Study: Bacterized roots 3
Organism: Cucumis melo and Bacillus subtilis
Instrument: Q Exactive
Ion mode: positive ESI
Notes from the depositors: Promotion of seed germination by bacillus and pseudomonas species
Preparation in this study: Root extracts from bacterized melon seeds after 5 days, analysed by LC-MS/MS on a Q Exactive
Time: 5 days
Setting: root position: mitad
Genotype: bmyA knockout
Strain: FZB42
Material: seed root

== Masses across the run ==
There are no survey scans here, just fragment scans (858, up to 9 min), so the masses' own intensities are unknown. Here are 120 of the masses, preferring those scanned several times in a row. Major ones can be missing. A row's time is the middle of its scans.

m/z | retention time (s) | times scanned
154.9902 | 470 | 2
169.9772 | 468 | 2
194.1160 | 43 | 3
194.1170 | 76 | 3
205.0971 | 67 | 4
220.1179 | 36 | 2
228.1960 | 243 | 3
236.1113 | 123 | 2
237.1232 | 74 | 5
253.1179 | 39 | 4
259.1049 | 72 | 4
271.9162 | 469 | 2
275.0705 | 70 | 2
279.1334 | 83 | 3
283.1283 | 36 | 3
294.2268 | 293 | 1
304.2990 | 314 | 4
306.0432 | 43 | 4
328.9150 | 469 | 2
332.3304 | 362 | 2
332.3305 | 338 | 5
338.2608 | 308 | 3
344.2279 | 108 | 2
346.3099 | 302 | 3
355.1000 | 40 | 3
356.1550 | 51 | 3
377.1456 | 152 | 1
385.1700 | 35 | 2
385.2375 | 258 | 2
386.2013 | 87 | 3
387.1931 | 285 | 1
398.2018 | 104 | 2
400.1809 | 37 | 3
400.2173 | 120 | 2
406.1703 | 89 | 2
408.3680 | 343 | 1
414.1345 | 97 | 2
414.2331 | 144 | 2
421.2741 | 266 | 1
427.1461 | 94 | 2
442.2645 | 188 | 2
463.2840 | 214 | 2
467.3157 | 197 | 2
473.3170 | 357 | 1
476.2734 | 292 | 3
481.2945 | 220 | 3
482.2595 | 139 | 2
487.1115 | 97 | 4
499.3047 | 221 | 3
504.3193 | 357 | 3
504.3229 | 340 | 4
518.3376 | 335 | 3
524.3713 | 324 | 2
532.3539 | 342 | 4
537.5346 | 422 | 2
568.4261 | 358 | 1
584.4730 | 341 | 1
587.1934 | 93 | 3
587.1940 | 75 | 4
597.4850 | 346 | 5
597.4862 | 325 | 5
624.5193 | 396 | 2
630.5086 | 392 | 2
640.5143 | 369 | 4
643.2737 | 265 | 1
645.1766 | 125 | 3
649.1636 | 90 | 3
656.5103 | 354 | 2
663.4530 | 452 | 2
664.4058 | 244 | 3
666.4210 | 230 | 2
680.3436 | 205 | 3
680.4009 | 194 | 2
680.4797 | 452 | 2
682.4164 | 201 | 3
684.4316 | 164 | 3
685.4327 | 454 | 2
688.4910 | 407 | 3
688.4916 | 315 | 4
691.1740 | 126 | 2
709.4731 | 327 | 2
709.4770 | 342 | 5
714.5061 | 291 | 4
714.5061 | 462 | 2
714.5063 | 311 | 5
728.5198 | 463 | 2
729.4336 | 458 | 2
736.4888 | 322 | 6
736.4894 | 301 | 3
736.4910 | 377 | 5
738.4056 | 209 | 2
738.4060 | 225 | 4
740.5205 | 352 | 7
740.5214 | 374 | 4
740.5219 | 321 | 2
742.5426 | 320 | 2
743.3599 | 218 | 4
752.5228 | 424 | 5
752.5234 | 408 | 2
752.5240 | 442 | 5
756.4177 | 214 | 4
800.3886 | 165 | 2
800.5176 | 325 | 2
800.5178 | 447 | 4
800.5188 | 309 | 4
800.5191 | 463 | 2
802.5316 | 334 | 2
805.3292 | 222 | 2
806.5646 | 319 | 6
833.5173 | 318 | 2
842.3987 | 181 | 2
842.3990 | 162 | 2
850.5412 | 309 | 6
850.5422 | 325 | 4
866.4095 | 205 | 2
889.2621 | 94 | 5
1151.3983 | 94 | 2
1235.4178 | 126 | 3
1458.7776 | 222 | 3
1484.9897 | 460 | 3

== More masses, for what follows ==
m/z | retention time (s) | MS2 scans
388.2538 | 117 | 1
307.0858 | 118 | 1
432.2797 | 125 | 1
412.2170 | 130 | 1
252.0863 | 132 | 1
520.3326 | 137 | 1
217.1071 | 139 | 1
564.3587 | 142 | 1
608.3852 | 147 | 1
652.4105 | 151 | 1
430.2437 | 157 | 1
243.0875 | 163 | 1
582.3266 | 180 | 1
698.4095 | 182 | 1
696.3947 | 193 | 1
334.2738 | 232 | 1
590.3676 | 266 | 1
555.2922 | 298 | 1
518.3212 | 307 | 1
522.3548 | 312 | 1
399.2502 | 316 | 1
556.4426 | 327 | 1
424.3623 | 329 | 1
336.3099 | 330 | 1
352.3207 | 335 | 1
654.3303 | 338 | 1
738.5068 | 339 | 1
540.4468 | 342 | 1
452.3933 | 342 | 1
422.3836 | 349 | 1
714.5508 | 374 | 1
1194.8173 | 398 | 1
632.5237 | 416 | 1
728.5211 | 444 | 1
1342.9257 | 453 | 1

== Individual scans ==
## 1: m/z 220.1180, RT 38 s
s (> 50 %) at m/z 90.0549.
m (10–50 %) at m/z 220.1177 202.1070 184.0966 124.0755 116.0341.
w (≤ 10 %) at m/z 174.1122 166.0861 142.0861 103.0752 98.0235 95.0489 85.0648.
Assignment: Fragment formulas: 202.1070 C9H16NO4+, 184.0966 C9H14NO3+, 124.0755 C7H10NO+, 116.0341 C4H6NO3+, 98.0235 C4H4NO2+, 90.0549 C3H8NO2+. Neutral formula C9H17NO5 ([M+H]+); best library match pantothenic acid, SMILES CC(C)(CO)C(O)C(=O)NCCC(=O)O. Compound class: Organic oxygen compounds / Organooxygen compounds.

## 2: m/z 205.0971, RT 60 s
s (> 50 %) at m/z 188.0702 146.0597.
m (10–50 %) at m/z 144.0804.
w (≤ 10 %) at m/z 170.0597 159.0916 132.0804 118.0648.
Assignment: Neutral formula C11H12N2O2 ([M+H]+); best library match Tryptophan, SMILES NC(Cc1c[nH]c2ccccc12)C(=O)O. Ambiguous: O=C(O)CNCc1c[nH]c2ccccc12 fits too.

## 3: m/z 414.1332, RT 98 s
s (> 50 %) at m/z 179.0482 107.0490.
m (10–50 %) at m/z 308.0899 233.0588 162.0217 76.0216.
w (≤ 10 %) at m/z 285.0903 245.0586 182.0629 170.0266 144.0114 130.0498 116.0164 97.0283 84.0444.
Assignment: Peaks explained: 308.0899 C10H18N3O6S+, 162.0217 C5H8NO3S+, 144.0114 C5H6NO2S+, 116.0164 C4H6NOS+, 107.0490 C7H7O+, 76.0216 C2H6NS+. [M+H]+ of C17H23N3O7S; a weak lead is S-(4-Hydroxybenzyl)glutathione, NC(CCC(=O)NC(CSCc1ccc(O)cc1)C(=O)NCC(=O)O)C(=O)O or something close to it. Confidence 0.65.
Ranked candidates for C17H23N3O7S [M+H]+: S-(4-Hydroxybenzyl)glutathione, NC(CCC(=O)NC(CSCc1ccc(O)cc1)C(=O)NCC(=O)O)C(=O)O (17%); NC(CCC(=O)NC(CSCc1ccccc1O)C(=O)NCC(=O)O)C(=O)O (3%); none of these (80%)

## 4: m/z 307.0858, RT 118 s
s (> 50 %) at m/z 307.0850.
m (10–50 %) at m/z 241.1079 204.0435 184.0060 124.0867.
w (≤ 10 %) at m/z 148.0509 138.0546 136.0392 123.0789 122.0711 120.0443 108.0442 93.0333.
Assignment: Fragments: 204.0435 C6H10N3O3S+, 124.0867 C6H10N3+. Likely Cc1cc(C)nc(NS(=O)(=O)c2ccc(NC=O)cc2)n1 (C13H14N4O3S, [M+H]+). Confidence 0.73. Class: Benzene and substituted derivatives.
Ranked candidates for C13H14N4O3S [M+H]+: Cc1cc(C)nc(NS(=O)(=O)c2ccc(NC=O)cc2)n1 (73%); none of these (27%)

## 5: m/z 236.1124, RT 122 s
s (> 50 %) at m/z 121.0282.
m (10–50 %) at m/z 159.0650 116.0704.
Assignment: Fragments: 159.0650 C7H11O4+, 121.0282 C7H5O2+. Likely triacetin, CC(=O)OCC(COC(C)=O)OC(C)=O (C9H14O6, [M+NH4]+). Confidence 0.86.
Ranked candidates for C9H14O6 [M+NH4]+: triacetin, CC(=O)OCC(COC(C)=O)OC(C)=O (86%); 1,1-diacetyloxypropan-2-yl acetate, CC(=O)OC(C)C(OC(C)=O)OC(C)=O (3%); none of these (11%)

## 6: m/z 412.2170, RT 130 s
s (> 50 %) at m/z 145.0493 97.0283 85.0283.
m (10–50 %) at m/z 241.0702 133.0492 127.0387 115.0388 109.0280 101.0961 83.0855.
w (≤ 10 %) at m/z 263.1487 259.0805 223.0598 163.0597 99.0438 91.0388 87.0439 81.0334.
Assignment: Peaks explained: 145.0493 C6H9O4+, 127.0387 C6H7O3+, 97.0283 C5H5O2+, 85.0283 C4H5O2+. Likely 3-Hexenylvicianoside, CCC=CCCOC1OC(COC2OCC(O)C(O)C2O)C(O)C(O)C1O or a close isomer (C17H30O10, [M+NH4]+). Confidence 0.75. Class: Fatty Acyls.
Ranked candidates for C17H30O10 [M+NH4]+: 3-Hexenylvicianoside, CCC=CCCOC1OC(COC2OCC(O)C(O)C2O)C(O)C(O)C1O (40%); CCC=CCCOC1OC(COC2OC(CO)C(O)C2O)C(O)C(O)C1O (9%); CCC=CCCOC1OC(COC2OCC(O)(CO)C2O)C(O)C(O)C1O (4%); none of these (47%)

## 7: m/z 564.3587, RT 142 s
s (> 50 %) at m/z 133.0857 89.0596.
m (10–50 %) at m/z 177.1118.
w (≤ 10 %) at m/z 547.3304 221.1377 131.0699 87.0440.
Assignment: Losses: H3N (ammonia) to 547.3304. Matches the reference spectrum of dodecaethylene glycol. Formula C24H50O13, ion [M+NH4]+, structure OCCOCCOCCOCCOCCOCCOCCOCCOCCOCCOCCOCCO. Compound class: Organic oxygen compounds / Organooxygen compounds.

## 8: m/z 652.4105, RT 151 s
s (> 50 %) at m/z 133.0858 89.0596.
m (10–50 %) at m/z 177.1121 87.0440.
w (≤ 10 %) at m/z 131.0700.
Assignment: [M+NH4]+ of C28H58O15. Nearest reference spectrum HO-PEG14-OH, OCCOCCOCCOCCOCCOCCOCCOCCOCCOCCOCCOCCOCCOCCO; the fit is partial, so an isomer is as likely.

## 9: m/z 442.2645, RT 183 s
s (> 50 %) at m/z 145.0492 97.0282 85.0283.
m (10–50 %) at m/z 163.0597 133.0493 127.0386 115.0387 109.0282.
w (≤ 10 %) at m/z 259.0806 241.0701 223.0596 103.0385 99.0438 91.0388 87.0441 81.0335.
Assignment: Fragment formulas: 145.0492 C6H9O4+, 133.0493 C5H9O4+, 127.0386 C6H7O3+, 115.0387 C5H7O3+, 97.0282 C5H5O2+, 85.0283 C4H5O2+. 2-octoxy-6-[[(2S,3R,4S,5R)-3,4,5-trihydroxyoxan-2-yl]oxymethyl]oxane-3,4,5-triol, C19H36O10, [M+NH4]+, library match (level 2). SMILES C1(O)C(OCCCCCCCC)OC(COC2OCC(O)C(O)C2O)C(O)C1O No standard was run, so an isomer is possible. Belongs to Lipids and lipid-like molecules > Fatty Acyls.

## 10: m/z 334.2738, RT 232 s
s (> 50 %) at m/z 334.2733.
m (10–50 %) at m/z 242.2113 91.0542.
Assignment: Fragments: 242.2113 C14H28NO2+, 91.0542 C7H7+. [M]+ of C21H36NO2; a weak lead is benzyl-(2-decoxy-2-oxoethyl)-dimethylazanium, CCCCCCCCCCOC(=O)C[N+](C)(C)Cc1ccccc1 or something close to it. Confidence 0.51.
Ranked candidates: benzyl-(2-decoxy-2-oxoethyl)-dimethylazanium, CCCCCCCCCCOC(=O)C[N+](C)(C)Cc1ccccc1 as [M]+ (38%); benzyl-dimethyl-(3-nonoxy-3-oxopropyl)azanium, CCCCCCCCCOC(=O)CC[N+](C)(C)Cc1ccccc1 as [M]+ (9%); benzyl N-tridecylcarbamate, CCCCCCCCCCCCCNC(=O)OCc1ccccc1 as [M+H]+ (9%); none of these (44%)

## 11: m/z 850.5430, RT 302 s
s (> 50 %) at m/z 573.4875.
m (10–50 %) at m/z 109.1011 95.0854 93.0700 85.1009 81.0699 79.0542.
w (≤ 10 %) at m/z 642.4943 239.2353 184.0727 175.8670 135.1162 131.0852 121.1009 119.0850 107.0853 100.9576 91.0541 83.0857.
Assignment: Peaks explained: 573.4875 C37H65O4+, 95.0854 C7H11+. Lipid: PI 34:3 (C43H77O13P, [M+NH4]+). Only the total of carbons and double bonds is known.

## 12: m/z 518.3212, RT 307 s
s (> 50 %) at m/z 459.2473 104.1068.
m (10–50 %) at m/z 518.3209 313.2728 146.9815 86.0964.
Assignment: Losses: C3H9N (trimethylamine) to 459.2473. Characteristic ions: 104.1068 choline. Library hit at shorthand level: LPC 16:0 | C24H50NO7P | [M+Na]+. Compound class: lysophosphatidylcholine.

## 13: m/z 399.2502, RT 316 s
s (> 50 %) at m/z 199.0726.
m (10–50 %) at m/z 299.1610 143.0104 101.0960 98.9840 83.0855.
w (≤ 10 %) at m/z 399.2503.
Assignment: Assigned ions: 199.0726 C6H16O5P+, 101.0960 C6H13O+. [M+H]+, C18H39O7P, CCCCOCCOP(=O)(OCCOCCCC)OCCOCCCC, Tri(butoxyethyl)phosphate [level 2]

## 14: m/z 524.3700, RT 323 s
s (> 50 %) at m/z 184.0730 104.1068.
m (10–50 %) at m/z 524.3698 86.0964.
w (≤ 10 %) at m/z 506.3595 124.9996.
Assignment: Peaks explained: 506.3595 C26H53NO6P+, 184.0730 C5H15NO4P+, 124.9996 C2H6O4P+, 104.1068 C5H14NO+, 86.0964 C5H12N+. lysophosphatidylcholine; LPC 18:0; C26H54NO7P; [M+H]+.

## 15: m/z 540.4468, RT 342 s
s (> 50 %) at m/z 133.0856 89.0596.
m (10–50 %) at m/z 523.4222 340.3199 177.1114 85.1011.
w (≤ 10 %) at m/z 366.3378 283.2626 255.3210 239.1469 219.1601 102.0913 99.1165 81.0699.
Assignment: Peaks explained: 283.2626 C18H35O2+, 85.1011 C6H13+, 81.0699 C6H9+. [M+NH4]+ of C28H58O8; a weak lead is CCCCCCCCCCCCCCOCCOCCOCCOCCOCCOCCOCCO or something close to it. Confidence 0.53. Class: Organooxygen compounds.

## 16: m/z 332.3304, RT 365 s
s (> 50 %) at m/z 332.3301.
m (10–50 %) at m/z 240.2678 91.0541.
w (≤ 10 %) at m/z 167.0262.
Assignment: Peaks explained: 240.2678 C16H34N+, 91.0541 C7H7+. [M]+ of C23H42N; a weak lead is Benzyl-dimethyl-tetradecylammonium, CCCCCCCCCCCCCC[N+](C)(C)Cc1ccccc1 or something close to it. Confidence 0.63. Class: Benzene and substituted derivatives.

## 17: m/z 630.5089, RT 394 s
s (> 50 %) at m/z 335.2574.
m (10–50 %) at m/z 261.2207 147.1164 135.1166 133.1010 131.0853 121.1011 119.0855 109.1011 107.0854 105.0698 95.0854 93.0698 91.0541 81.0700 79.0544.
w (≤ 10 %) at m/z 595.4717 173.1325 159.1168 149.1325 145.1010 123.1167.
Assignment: Peaks explained: 335.2574 C21H35O3+, 81.0700 C6H9+. Lipid: DG 18:3_18:3 (C39H64O5, [M+NH4]+).

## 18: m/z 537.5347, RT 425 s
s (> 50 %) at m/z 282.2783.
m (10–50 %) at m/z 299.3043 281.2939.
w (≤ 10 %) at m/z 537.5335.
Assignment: Peaks explained: 282.2783 C18H36NO+, 281.2939 C18H37N2+. Likely N-[2-(hexadecanoylamino)ethyl]hexadecanamide, CCCCCCCCCCCCCCCC(=O)NCCNC(=O)CCCCCCCCCCCCCCC or a close isomer (C34H68N2O2, [M+H]+). Confidence 0.73. Class: Fatty Acyls.

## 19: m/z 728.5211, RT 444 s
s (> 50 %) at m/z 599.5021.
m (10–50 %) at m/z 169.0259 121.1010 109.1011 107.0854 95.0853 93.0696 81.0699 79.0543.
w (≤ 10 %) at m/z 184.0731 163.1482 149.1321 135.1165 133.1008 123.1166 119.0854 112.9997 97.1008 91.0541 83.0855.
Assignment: Peaks explained: 599.5021 C39H67O4+, 95.0853 C7H11+, 81.0699 C6H9+. Likely CCCCCC=CCC=CCCCCCCCC(=O)OCC(COP(=O)(O)OC)OC(=O)CCCCCCCC=CCC=CCCCCC or a close isomer (C40H71O8P, [M+NH4]+). Confidence 0.74. Class: Glycerophospholipids.

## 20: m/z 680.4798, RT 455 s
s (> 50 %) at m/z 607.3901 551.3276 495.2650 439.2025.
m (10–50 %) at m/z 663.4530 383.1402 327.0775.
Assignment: Mass differences fit NH3 to 663.4530. Peaks explained: 607.3901 C38H56O4P+, 551.3276 C34H48O4P+, 495.2650 C30H40O4P+, 439.2025 C26H32O4P+. Likely Tris(2,4-di-tert-butylphenyl)phosphate, CC(C)(C)c1ccc(OP(=O)(Oc2ccc(C(C)(C)C)cc2C(C)(C)C)Oc2ccc(C(C)(C)C)cc2C(C)(C)C)c(C(C)(C)C)c1 (C42H63O4P, [M+NH4]+). Confidence 0.84. Class: Organic phosphoric acids and derivatives.
Ranked candidates for C42H63O4P [M+NH4]+: Tris(2,4-di-tert-butylphenyl)phosphate, CC(C)(C)c1ccc(OP(=O)(Oc2ccc(C(C)(C)C)cc2C(C)(C)C)Oc2ccc(C(C)(C)C)cc2C(C)(C)C)c(C(C)(C)C)c1 (84%); none of these (16%)

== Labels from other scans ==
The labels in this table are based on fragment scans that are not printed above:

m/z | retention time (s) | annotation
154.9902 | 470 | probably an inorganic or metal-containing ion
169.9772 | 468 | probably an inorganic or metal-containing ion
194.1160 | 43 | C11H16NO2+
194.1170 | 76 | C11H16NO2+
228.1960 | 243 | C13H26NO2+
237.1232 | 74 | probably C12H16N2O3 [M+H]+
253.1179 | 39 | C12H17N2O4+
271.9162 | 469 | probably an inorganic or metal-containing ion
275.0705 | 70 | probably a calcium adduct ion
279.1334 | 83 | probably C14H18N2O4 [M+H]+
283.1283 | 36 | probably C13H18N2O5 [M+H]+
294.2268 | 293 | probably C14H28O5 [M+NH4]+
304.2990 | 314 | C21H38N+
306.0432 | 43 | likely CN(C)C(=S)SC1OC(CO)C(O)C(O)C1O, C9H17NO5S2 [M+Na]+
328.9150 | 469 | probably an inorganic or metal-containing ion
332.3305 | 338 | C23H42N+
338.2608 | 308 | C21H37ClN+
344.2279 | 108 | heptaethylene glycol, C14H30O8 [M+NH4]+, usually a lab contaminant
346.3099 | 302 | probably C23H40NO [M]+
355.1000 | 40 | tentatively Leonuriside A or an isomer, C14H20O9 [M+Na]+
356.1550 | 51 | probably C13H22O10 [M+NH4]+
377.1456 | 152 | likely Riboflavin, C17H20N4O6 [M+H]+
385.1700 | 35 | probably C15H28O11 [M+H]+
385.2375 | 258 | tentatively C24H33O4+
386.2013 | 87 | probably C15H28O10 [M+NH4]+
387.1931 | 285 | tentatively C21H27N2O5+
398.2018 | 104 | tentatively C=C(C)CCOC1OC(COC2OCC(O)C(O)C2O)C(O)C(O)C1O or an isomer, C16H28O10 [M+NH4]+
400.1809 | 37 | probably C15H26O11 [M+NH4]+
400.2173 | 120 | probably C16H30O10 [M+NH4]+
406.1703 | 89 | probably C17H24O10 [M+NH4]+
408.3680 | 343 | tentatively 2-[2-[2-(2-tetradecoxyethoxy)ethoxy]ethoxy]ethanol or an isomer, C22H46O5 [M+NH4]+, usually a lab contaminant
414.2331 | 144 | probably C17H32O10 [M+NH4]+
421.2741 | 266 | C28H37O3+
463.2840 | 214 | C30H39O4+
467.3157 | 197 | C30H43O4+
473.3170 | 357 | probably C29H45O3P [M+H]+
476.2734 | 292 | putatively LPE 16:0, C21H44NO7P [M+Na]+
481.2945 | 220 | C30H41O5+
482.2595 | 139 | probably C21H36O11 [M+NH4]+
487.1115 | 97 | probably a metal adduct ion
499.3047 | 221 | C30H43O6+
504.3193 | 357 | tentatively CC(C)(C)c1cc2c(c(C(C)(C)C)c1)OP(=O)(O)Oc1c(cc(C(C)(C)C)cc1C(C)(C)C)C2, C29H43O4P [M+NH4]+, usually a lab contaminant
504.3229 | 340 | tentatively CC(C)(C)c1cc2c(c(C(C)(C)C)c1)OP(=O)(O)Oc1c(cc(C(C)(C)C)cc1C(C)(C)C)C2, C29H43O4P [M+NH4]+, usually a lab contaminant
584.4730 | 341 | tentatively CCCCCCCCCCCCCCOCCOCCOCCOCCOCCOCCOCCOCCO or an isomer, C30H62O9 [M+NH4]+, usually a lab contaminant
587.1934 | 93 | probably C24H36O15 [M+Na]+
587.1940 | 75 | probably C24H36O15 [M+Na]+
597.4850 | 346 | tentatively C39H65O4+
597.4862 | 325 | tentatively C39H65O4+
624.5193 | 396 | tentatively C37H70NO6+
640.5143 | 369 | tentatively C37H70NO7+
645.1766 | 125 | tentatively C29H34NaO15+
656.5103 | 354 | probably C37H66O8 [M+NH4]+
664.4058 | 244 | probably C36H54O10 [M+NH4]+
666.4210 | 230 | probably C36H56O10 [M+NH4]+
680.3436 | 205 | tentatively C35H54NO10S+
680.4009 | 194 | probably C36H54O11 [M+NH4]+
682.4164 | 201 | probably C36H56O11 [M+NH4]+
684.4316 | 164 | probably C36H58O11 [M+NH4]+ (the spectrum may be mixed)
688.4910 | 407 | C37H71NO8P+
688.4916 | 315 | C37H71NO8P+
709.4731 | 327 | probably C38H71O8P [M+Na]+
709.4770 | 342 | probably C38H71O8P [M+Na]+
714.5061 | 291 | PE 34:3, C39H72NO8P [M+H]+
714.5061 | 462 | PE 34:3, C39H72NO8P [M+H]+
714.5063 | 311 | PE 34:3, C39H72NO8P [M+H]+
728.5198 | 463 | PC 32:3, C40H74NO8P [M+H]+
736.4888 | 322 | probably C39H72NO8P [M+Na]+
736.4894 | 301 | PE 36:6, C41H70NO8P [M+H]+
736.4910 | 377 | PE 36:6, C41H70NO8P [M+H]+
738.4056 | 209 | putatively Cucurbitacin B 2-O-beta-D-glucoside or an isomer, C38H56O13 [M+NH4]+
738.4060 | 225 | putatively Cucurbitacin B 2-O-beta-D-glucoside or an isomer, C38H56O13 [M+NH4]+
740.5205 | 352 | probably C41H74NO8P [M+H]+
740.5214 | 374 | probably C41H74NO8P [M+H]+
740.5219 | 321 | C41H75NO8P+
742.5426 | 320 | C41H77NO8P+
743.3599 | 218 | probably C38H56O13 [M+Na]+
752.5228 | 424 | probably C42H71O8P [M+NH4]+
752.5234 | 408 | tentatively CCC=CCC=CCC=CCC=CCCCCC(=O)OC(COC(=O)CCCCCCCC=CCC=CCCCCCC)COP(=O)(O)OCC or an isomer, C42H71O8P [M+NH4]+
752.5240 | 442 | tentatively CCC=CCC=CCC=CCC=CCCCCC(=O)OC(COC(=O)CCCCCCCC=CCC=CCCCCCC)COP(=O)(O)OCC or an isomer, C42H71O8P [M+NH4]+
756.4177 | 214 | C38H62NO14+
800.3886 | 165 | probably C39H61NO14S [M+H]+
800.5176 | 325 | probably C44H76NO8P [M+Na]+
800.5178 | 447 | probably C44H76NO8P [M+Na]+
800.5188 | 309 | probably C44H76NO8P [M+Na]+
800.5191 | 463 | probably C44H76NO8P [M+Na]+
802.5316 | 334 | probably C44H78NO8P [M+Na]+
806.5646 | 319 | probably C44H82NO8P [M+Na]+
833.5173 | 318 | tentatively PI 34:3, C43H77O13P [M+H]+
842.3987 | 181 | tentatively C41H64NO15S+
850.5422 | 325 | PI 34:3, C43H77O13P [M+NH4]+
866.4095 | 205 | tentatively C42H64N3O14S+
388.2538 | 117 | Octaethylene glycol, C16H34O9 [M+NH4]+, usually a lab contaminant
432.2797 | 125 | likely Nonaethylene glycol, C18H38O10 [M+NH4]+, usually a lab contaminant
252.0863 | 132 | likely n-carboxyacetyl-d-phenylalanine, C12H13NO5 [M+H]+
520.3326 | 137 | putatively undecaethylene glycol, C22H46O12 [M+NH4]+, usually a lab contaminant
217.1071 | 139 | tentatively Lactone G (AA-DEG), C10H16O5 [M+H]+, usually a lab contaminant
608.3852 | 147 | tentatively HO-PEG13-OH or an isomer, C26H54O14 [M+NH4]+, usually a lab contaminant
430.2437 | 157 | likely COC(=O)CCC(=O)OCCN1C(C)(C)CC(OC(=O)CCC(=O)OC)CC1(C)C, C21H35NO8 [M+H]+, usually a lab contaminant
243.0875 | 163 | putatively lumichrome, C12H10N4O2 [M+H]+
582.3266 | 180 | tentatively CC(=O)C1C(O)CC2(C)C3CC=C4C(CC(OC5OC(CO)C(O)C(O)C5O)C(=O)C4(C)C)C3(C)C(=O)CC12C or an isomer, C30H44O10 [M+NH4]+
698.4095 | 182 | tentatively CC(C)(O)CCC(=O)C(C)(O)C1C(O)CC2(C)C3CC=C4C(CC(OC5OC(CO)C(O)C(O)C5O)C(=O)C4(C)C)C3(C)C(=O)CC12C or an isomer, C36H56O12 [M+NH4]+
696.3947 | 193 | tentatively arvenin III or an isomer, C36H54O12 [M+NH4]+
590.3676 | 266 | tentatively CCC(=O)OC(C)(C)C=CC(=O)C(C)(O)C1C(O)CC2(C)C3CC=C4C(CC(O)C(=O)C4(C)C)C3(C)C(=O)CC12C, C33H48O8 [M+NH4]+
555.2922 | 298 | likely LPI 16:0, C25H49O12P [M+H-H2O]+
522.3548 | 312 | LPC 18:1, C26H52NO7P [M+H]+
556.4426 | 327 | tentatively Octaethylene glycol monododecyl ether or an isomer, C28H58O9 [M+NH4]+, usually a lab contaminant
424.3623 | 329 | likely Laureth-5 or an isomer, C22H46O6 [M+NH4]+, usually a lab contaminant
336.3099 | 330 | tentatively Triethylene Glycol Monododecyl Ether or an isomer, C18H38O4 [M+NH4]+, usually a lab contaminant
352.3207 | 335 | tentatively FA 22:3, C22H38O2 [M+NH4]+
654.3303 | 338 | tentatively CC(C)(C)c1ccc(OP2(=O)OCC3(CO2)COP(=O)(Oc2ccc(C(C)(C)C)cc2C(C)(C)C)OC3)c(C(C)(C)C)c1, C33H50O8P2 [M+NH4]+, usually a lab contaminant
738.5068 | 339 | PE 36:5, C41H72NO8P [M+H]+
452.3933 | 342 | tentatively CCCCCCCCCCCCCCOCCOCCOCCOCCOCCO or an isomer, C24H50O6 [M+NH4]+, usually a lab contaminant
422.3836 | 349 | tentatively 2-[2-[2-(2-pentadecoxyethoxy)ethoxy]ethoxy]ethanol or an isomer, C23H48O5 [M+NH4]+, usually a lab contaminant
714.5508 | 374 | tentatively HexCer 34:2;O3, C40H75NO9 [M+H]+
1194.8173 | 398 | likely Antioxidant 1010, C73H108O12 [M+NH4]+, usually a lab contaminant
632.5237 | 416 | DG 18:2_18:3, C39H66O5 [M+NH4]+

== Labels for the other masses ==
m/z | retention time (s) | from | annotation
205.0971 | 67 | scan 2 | putatively Tryptophan or an isomer, C11H12N2O2 [M+H]+
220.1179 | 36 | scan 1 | putatively pantothenic acid, C9H17NO5 [M+H]+
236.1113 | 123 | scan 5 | likely triacetin, C9H14O6 [M+NH4]+
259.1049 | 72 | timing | probably [M+Na]+ of the molecule that gives 237.1232 (C12H16N2O3)
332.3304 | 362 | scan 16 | tentatively Benzyl-dimethyl-tetradecylammonium or an isomer, C23H42N [M]+, usually a lab contaminant
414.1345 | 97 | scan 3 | tentatively S-(4-Hydroxybenzyl)glutathione or an isomer, C17H23N3O7S [M+H]+
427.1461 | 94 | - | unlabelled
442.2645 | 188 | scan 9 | putatively 2-octoxy-6-[[(2S,3R,4S,5R)-3,4,5-trihydroxyoxan-2-yl]oxymethyl]oxane-3,4,5-triol or an isomer, C19H36O10 [M+NH4]+
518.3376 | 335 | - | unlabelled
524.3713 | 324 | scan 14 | LPC 18:0, C26H54NO7P [M+H]+
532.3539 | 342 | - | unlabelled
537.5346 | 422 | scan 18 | likely N-[2-(hexadecanoylamino)ethyl]hexadecanamide or an isomer, C34H68N2O2 [M+H]+, usually a lab contaminant
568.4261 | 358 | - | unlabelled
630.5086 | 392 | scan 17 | DG 18:3_18:3, C39H64O5 [M+NH4]+
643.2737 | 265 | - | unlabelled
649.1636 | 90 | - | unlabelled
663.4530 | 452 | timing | probably [M+H]+ of the molecule that gives 680.4797 (likely Tris(2,4-di-tert-butylphenyl)phosphate), usually a lab contaminant
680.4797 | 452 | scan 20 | likely Tris(2,4-di-tert-butylphenyl)phosphate, C42H63O4P [M+NH4]+, usually a lab contaminant
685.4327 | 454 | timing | probably [M+Na]+ of the molecule that gives 680.4797 (likely Tris(2,4-di-tert-butylphenyl)phosphate), usually a lab contaminant
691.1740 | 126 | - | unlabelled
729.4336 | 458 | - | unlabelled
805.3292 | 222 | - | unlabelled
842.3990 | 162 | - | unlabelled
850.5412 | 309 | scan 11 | PI 34:3, C43H77O13P [M+NH4]+
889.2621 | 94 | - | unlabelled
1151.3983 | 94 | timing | probably [2M+Na]+ of the molecule that gives 587.1934 (C24H36O15)
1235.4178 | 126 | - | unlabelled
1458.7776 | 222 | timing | probably [2M+NH4]+ of the molecule that gives 738.4060 (putatively Cucurbitacin B 2-O-beta-D-glucoside or an isomer)
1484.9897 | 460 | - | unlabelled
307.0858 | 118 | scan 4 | likely Cc1cc(C)nc(NS(=O)(=O)c2ccc(NC=O)cc2)n1, C13H14N4O3S [M+H]+
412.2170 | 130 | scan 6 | likely 3-Hexenylvicianoside or an isomer, C17H30O10 [M+NH4]+
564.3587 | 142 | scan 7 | putatively dodecaethylene glycol, C24H50O13 [M+NH4]+, usually a lab contaminant
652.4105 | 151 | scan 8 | tentatively HO-PEG14-OH or an isomer, C28H58O15 [M+NH4]+, usually a lab contaminant
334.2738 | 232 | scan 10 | tentatively benzyl-(2-decoxy-2-oxoethyl)-dimethylazanium or an isomer, C21H36NO2 [M]+, usually a lab contaminant
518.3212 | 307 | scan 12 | putatively LPC 16:0, C24H50NO7P [M+Na]+
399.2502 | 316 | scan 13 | putatively Tri(butoxyethyl)phosphate, C18H39O7P [M+H]+, usually a lab contaminant
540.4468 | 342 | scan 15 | tentatively CCCCCCCCCCCCCCOCCOCCOCCOCCOCCOCCOCCO or an isomer, C28H58O8 [M+NH4]+, usually a lab contaminant
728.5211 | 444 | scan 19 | likely CCCCCC=CCC=CCCCCCCCC(=O)OCC(COP(=O)(O)OC)OC(=O)CCCCCCCC=CCC=CCCCCC or an isomer, C40H71O8P [M+NH4]+
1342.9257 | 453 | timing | probably [2M+NH4]+ of the molecule that gives 680.4797 (likely Tris(2,4-di-tert-butylphenyl)phosphate), usually a lab contaminant

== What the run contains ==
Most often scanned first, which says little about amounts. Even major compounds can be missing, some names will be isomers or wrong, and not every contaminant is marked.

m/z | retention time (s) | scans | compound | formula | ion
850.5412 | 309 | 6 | PI 34:3 | C43H77O13P | [M+NH4]+
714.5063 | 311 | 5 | PE 34:3 | C39H72NO8P | [M+H]+
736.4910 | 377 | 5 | PE 36:6 | C41H70NO8P | [M+H]+
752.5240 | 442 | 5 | tentatively CCC=CCC=CCC=CCC=CCCCCC(=O)OC(COC(=O)CCCCCCCC=CCC=CCCCCCC)COP(=O)(O)OCC or an isomer | C42H71O8P | [M+NH4]+
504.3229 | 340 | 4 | tentatively CC(C)(C)c1cc2c(c(C(C)(C)C)c1)OP(=O)(O)Oc1c(cc(C(C)(C)C)cc1C(C)(C)C)C2, usually a lab contaminant | C29H43O4P | [M+NH4]+
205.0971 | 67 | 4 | putatively Tryptophan or an isomer | C11H12N2O2 | [M+H]+
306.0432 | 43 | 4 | likely CN(C)C(=S)SC1OC(CO)C(O)C(O)C1O | C9H17NO5S2 | [M+Na]+
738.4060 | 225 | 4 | putatively Cucurbitacin B 2-O-beta-D-glucoside or an isomer | C38H56O13 | [M+NH4]+
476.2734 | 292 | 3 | putatively LPE 16:0 | C21H44NO7P | [M+Na]+
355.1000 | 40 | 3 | tentatively Leonuriside A or an isomer | C14H20O9 | [M+Na]+
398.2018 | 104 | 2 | tentatively C=C(C)CCOC1OC(COC2OCC(O)C(O)C2O)C(O)C(O)C1O or an isomer | C16H28O10 | [M+NH4]+
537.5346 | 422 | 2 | likely N-[2-(hexadecanoylamino)ethyl]hexadecanamide or an isomer, usually a lab contaminant | C34H68N2O2 | [M+H]+
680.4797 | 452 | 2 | likely Tris(2,4-di-tert-butylphenyl)phosphate, usually a lab contaminant | C42H63O4P | [M+NH4]+
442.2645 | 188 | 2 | putatively 2-octoxy-6-[[(2S,3R,4S,5R)-3,4,5-trihydroxyoxan-2-yl]oxymethyl]oxane-3,4,5-triol or an isomer | C19H36O10 | [M+NH4]+
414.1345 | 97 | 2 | tentatively S-(4-Hydroxybenzyl)glutathione or an isomer | C17H23N3O7S | [M+H]+
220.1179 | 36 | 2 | putatively pantothenic acid | C9H17NO5 | [M+H]+
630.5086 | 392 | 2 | DG 18:3_18:3 | C39H64O5 | [M+NH4]+
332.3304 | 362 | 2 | tentatively Benzyl-dimethyl-tetradecylammonium or an isomer, usually a lab contaminant | C23H42N | [M]+
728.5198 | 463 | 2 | PC 32:3 | C40H74NO8P | [M+H]+
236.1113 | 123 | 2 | likely triacetin | C9H14O6 | [M+NH4]+
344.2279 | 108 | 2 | heptaethylene glycol, usually a lab contaminant | C14H30O8 | [M+NH4]+
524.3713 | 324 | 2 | LPC 18:0 | C26H54NO7P | [M+H]+
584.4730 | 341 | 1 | tentatively CCCCCCCCCCCCCCOCCOCCOCCOCCOCCOCCOCCOCCO or an isomer, usually a lab contaminant | C30H62O9 | [M+NH4]+
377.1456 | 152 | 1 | likely Riboflavin | C17H20N4O6 | [M+H]+
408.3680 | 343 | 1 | tentatively 2-[2-[2-(2-tetradecoxyethoxy)ethoxy]ethoxy]ethanol or an isomer, usually a lab contaminant | C22H46O5 | [M+NH4]+
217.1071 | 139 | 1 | tentatively Lactone G (AA-DEG), usually a lab contaminant | C10H16O5 | [M+H]+
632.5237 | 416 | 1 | DG 18:2_18:3 | C39H66O5 | [M+NH4]+
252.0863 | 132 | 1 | likely n-carboxyacetyl-d-phenylalanine | C12H13NO5 | [M+H]+
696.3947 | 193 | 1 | tentatively arvenin III or an isomer | C36H54O12 | [M+NH4]+
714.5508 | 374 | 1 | tentatively HexCer 34:2;O3 | C40H75NO9 | [M+H]+
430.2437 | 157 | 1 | likely COC(=O)CCC(=O)OCCN1C(C)(C)CC(OC(=O)CCC(=O)OC)CC1(C)C, usually a lab contaminant | C21H35NO8 | [M+H]+
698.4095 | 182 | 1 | tentatively CC(C)(O)CCC(=O)C(C)(O)C1C(O)CC2(C)C3CC=C4C(CC(OC5OC(CO)C(O)C(O)C5O)C(=O)C4(C)C)C3(C)C(=O)CC12C or an isomer | C36H56O12 | [M+NH4]+
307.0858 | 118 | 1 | likely Cc1cc(C)nc(NS(=O)(=O)c2ccc(NC=O)cc2)n1 | C13H14N4O3S | [M+H]+
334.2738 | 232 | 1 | tentatively benzyl-(2-decoxy-2-oxoethyl)-dimethylazanium or an isomer, usually a lab contaminant | C21H36NO2 | [M]+
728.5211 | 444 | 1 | likely CCCCCC=CCC=CCCCCCCCC(=O)OCC(COP(=O)(O)OC)OC(=O)CCCCCCCC=CCC=CCCCCC or an isomer | C40H71O8P | [M+NH4]+
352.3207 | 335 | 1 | tentatively FA 22:3 | C22H38O2 | [M+NH4]+
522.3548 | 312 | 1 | LPC 18:1 | C26H52NO7P | [M+H]+
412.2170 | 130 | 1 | likely 3-Hexenylvicianoside or an isomer | C17H30O10 | [M+NH4]+
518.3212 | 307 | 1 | putatively LPC 16:0 | C24H50NO7P | [M+Na]+
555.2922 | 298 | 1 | likely LPI 16:0 | C25H49O12P | [M+H-H2O]+
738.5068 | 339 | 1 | PE 36:5 | C41H72NO8P | [M+H]+
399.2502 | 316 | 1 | putatively Tri(butoxyethyl)phosphate, usually a lab contaminant | C18H39O7P | [M+H]+
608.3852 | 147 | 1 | tentatively HO-PEG13-OH or an isomer, usually a lab contaminant | C26H54O14 | [M+NH4]+
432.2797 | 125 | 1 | likely Nonaethylene glycol, usually a lab contaminant | C18H38O10 | [M+NH4]+
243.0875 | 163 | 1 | putatively lumichrome | C12H10N4O2 | [M+H]+
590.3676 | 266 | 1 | tentatively CCC(=O)OC(C)(C)C=CC(=O)C(C)(O)C1C(O)CC2(C)C3CC=C4C(CC(O)C(=O)C4(C)C)C3(C)C(=O)CC12C | C33H48O8 | [M+NH4]+
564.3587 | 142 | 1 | putatively dodecaethylene glycol, usually a lab contaminant | C24H50O13 | [M+NH4]+
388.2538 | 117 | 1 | Octaethylene glycol, usually a lab contaminant | C16H34O9 | [M+NH4]+
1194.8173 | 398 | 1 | likely Antioxidant 1010, usually a lab contaminant | C73H108O12 | [M+NH4]+
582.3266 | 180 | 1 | tentatively CC(=O)C1C(O)CC2(C)C3CC=C4C(CC(OC5OC(CO)C(O)C(O)C5O)C(=O)C4(C)C)C3(C)C(=O)CC12C or an isomer | C30H44O10 | [M+NH4]+
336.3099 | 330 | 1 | tentatively Triethylene Glycol Monododecyl Ether or an isomer, usually a lab contaminant | C18H38O4 | [M+NH4]+
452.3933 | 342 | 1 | tentatively CCCCCCCCCCCCCCOCCOCCOCCOCCOCCO or an isomer, usually a lab contaminant | C24H50O6 | [M+NH4]+
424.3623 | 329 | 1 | likely Laureth-5 or an isomer, usually a lab contaminant | C22H46O6 | [M+NH4]+
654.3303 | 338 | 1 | tentatively CC(C)(C)c1ccc(OP2(=O)OCC3(CO2)COP(=O)(Oc2ccc(C(C)(C)C)cc2C(C)(C)C)OC3)c(C(C)(C)C)c1, usually a lab contaminant | C33H50O8P2 | [M+NH4]+
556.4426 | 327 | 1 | tentatively Octaethylene glycol monododecyl ether or an isomer, usually a lab contaminant | C28H58O9 | [M+NH4]+
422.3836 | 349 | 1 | tentatively 2-[2-[2-(2-pentadecoxyethoxy)ethoxy]ethoxy]ethanol or an isomer, usually a lab contaminant | C23H48O5 | [M+NH4]+
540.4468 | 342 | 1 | tentatively CCCCCCCCCCCCCCOCCOCCOCCOCCOCCOCCOCCO or an isomer, usually a lab contaminant | C28H58O8 | [M+NH4]+
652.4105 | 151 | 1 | tentatively HO-PEG14-OH or an isomer, usually a lab contaminant | C28H58O15 | [M+NH4]+
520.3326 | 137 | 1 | putatively undecaethylene glycol, usually a lab contaminant | C22H46O12 | [M+NH4]+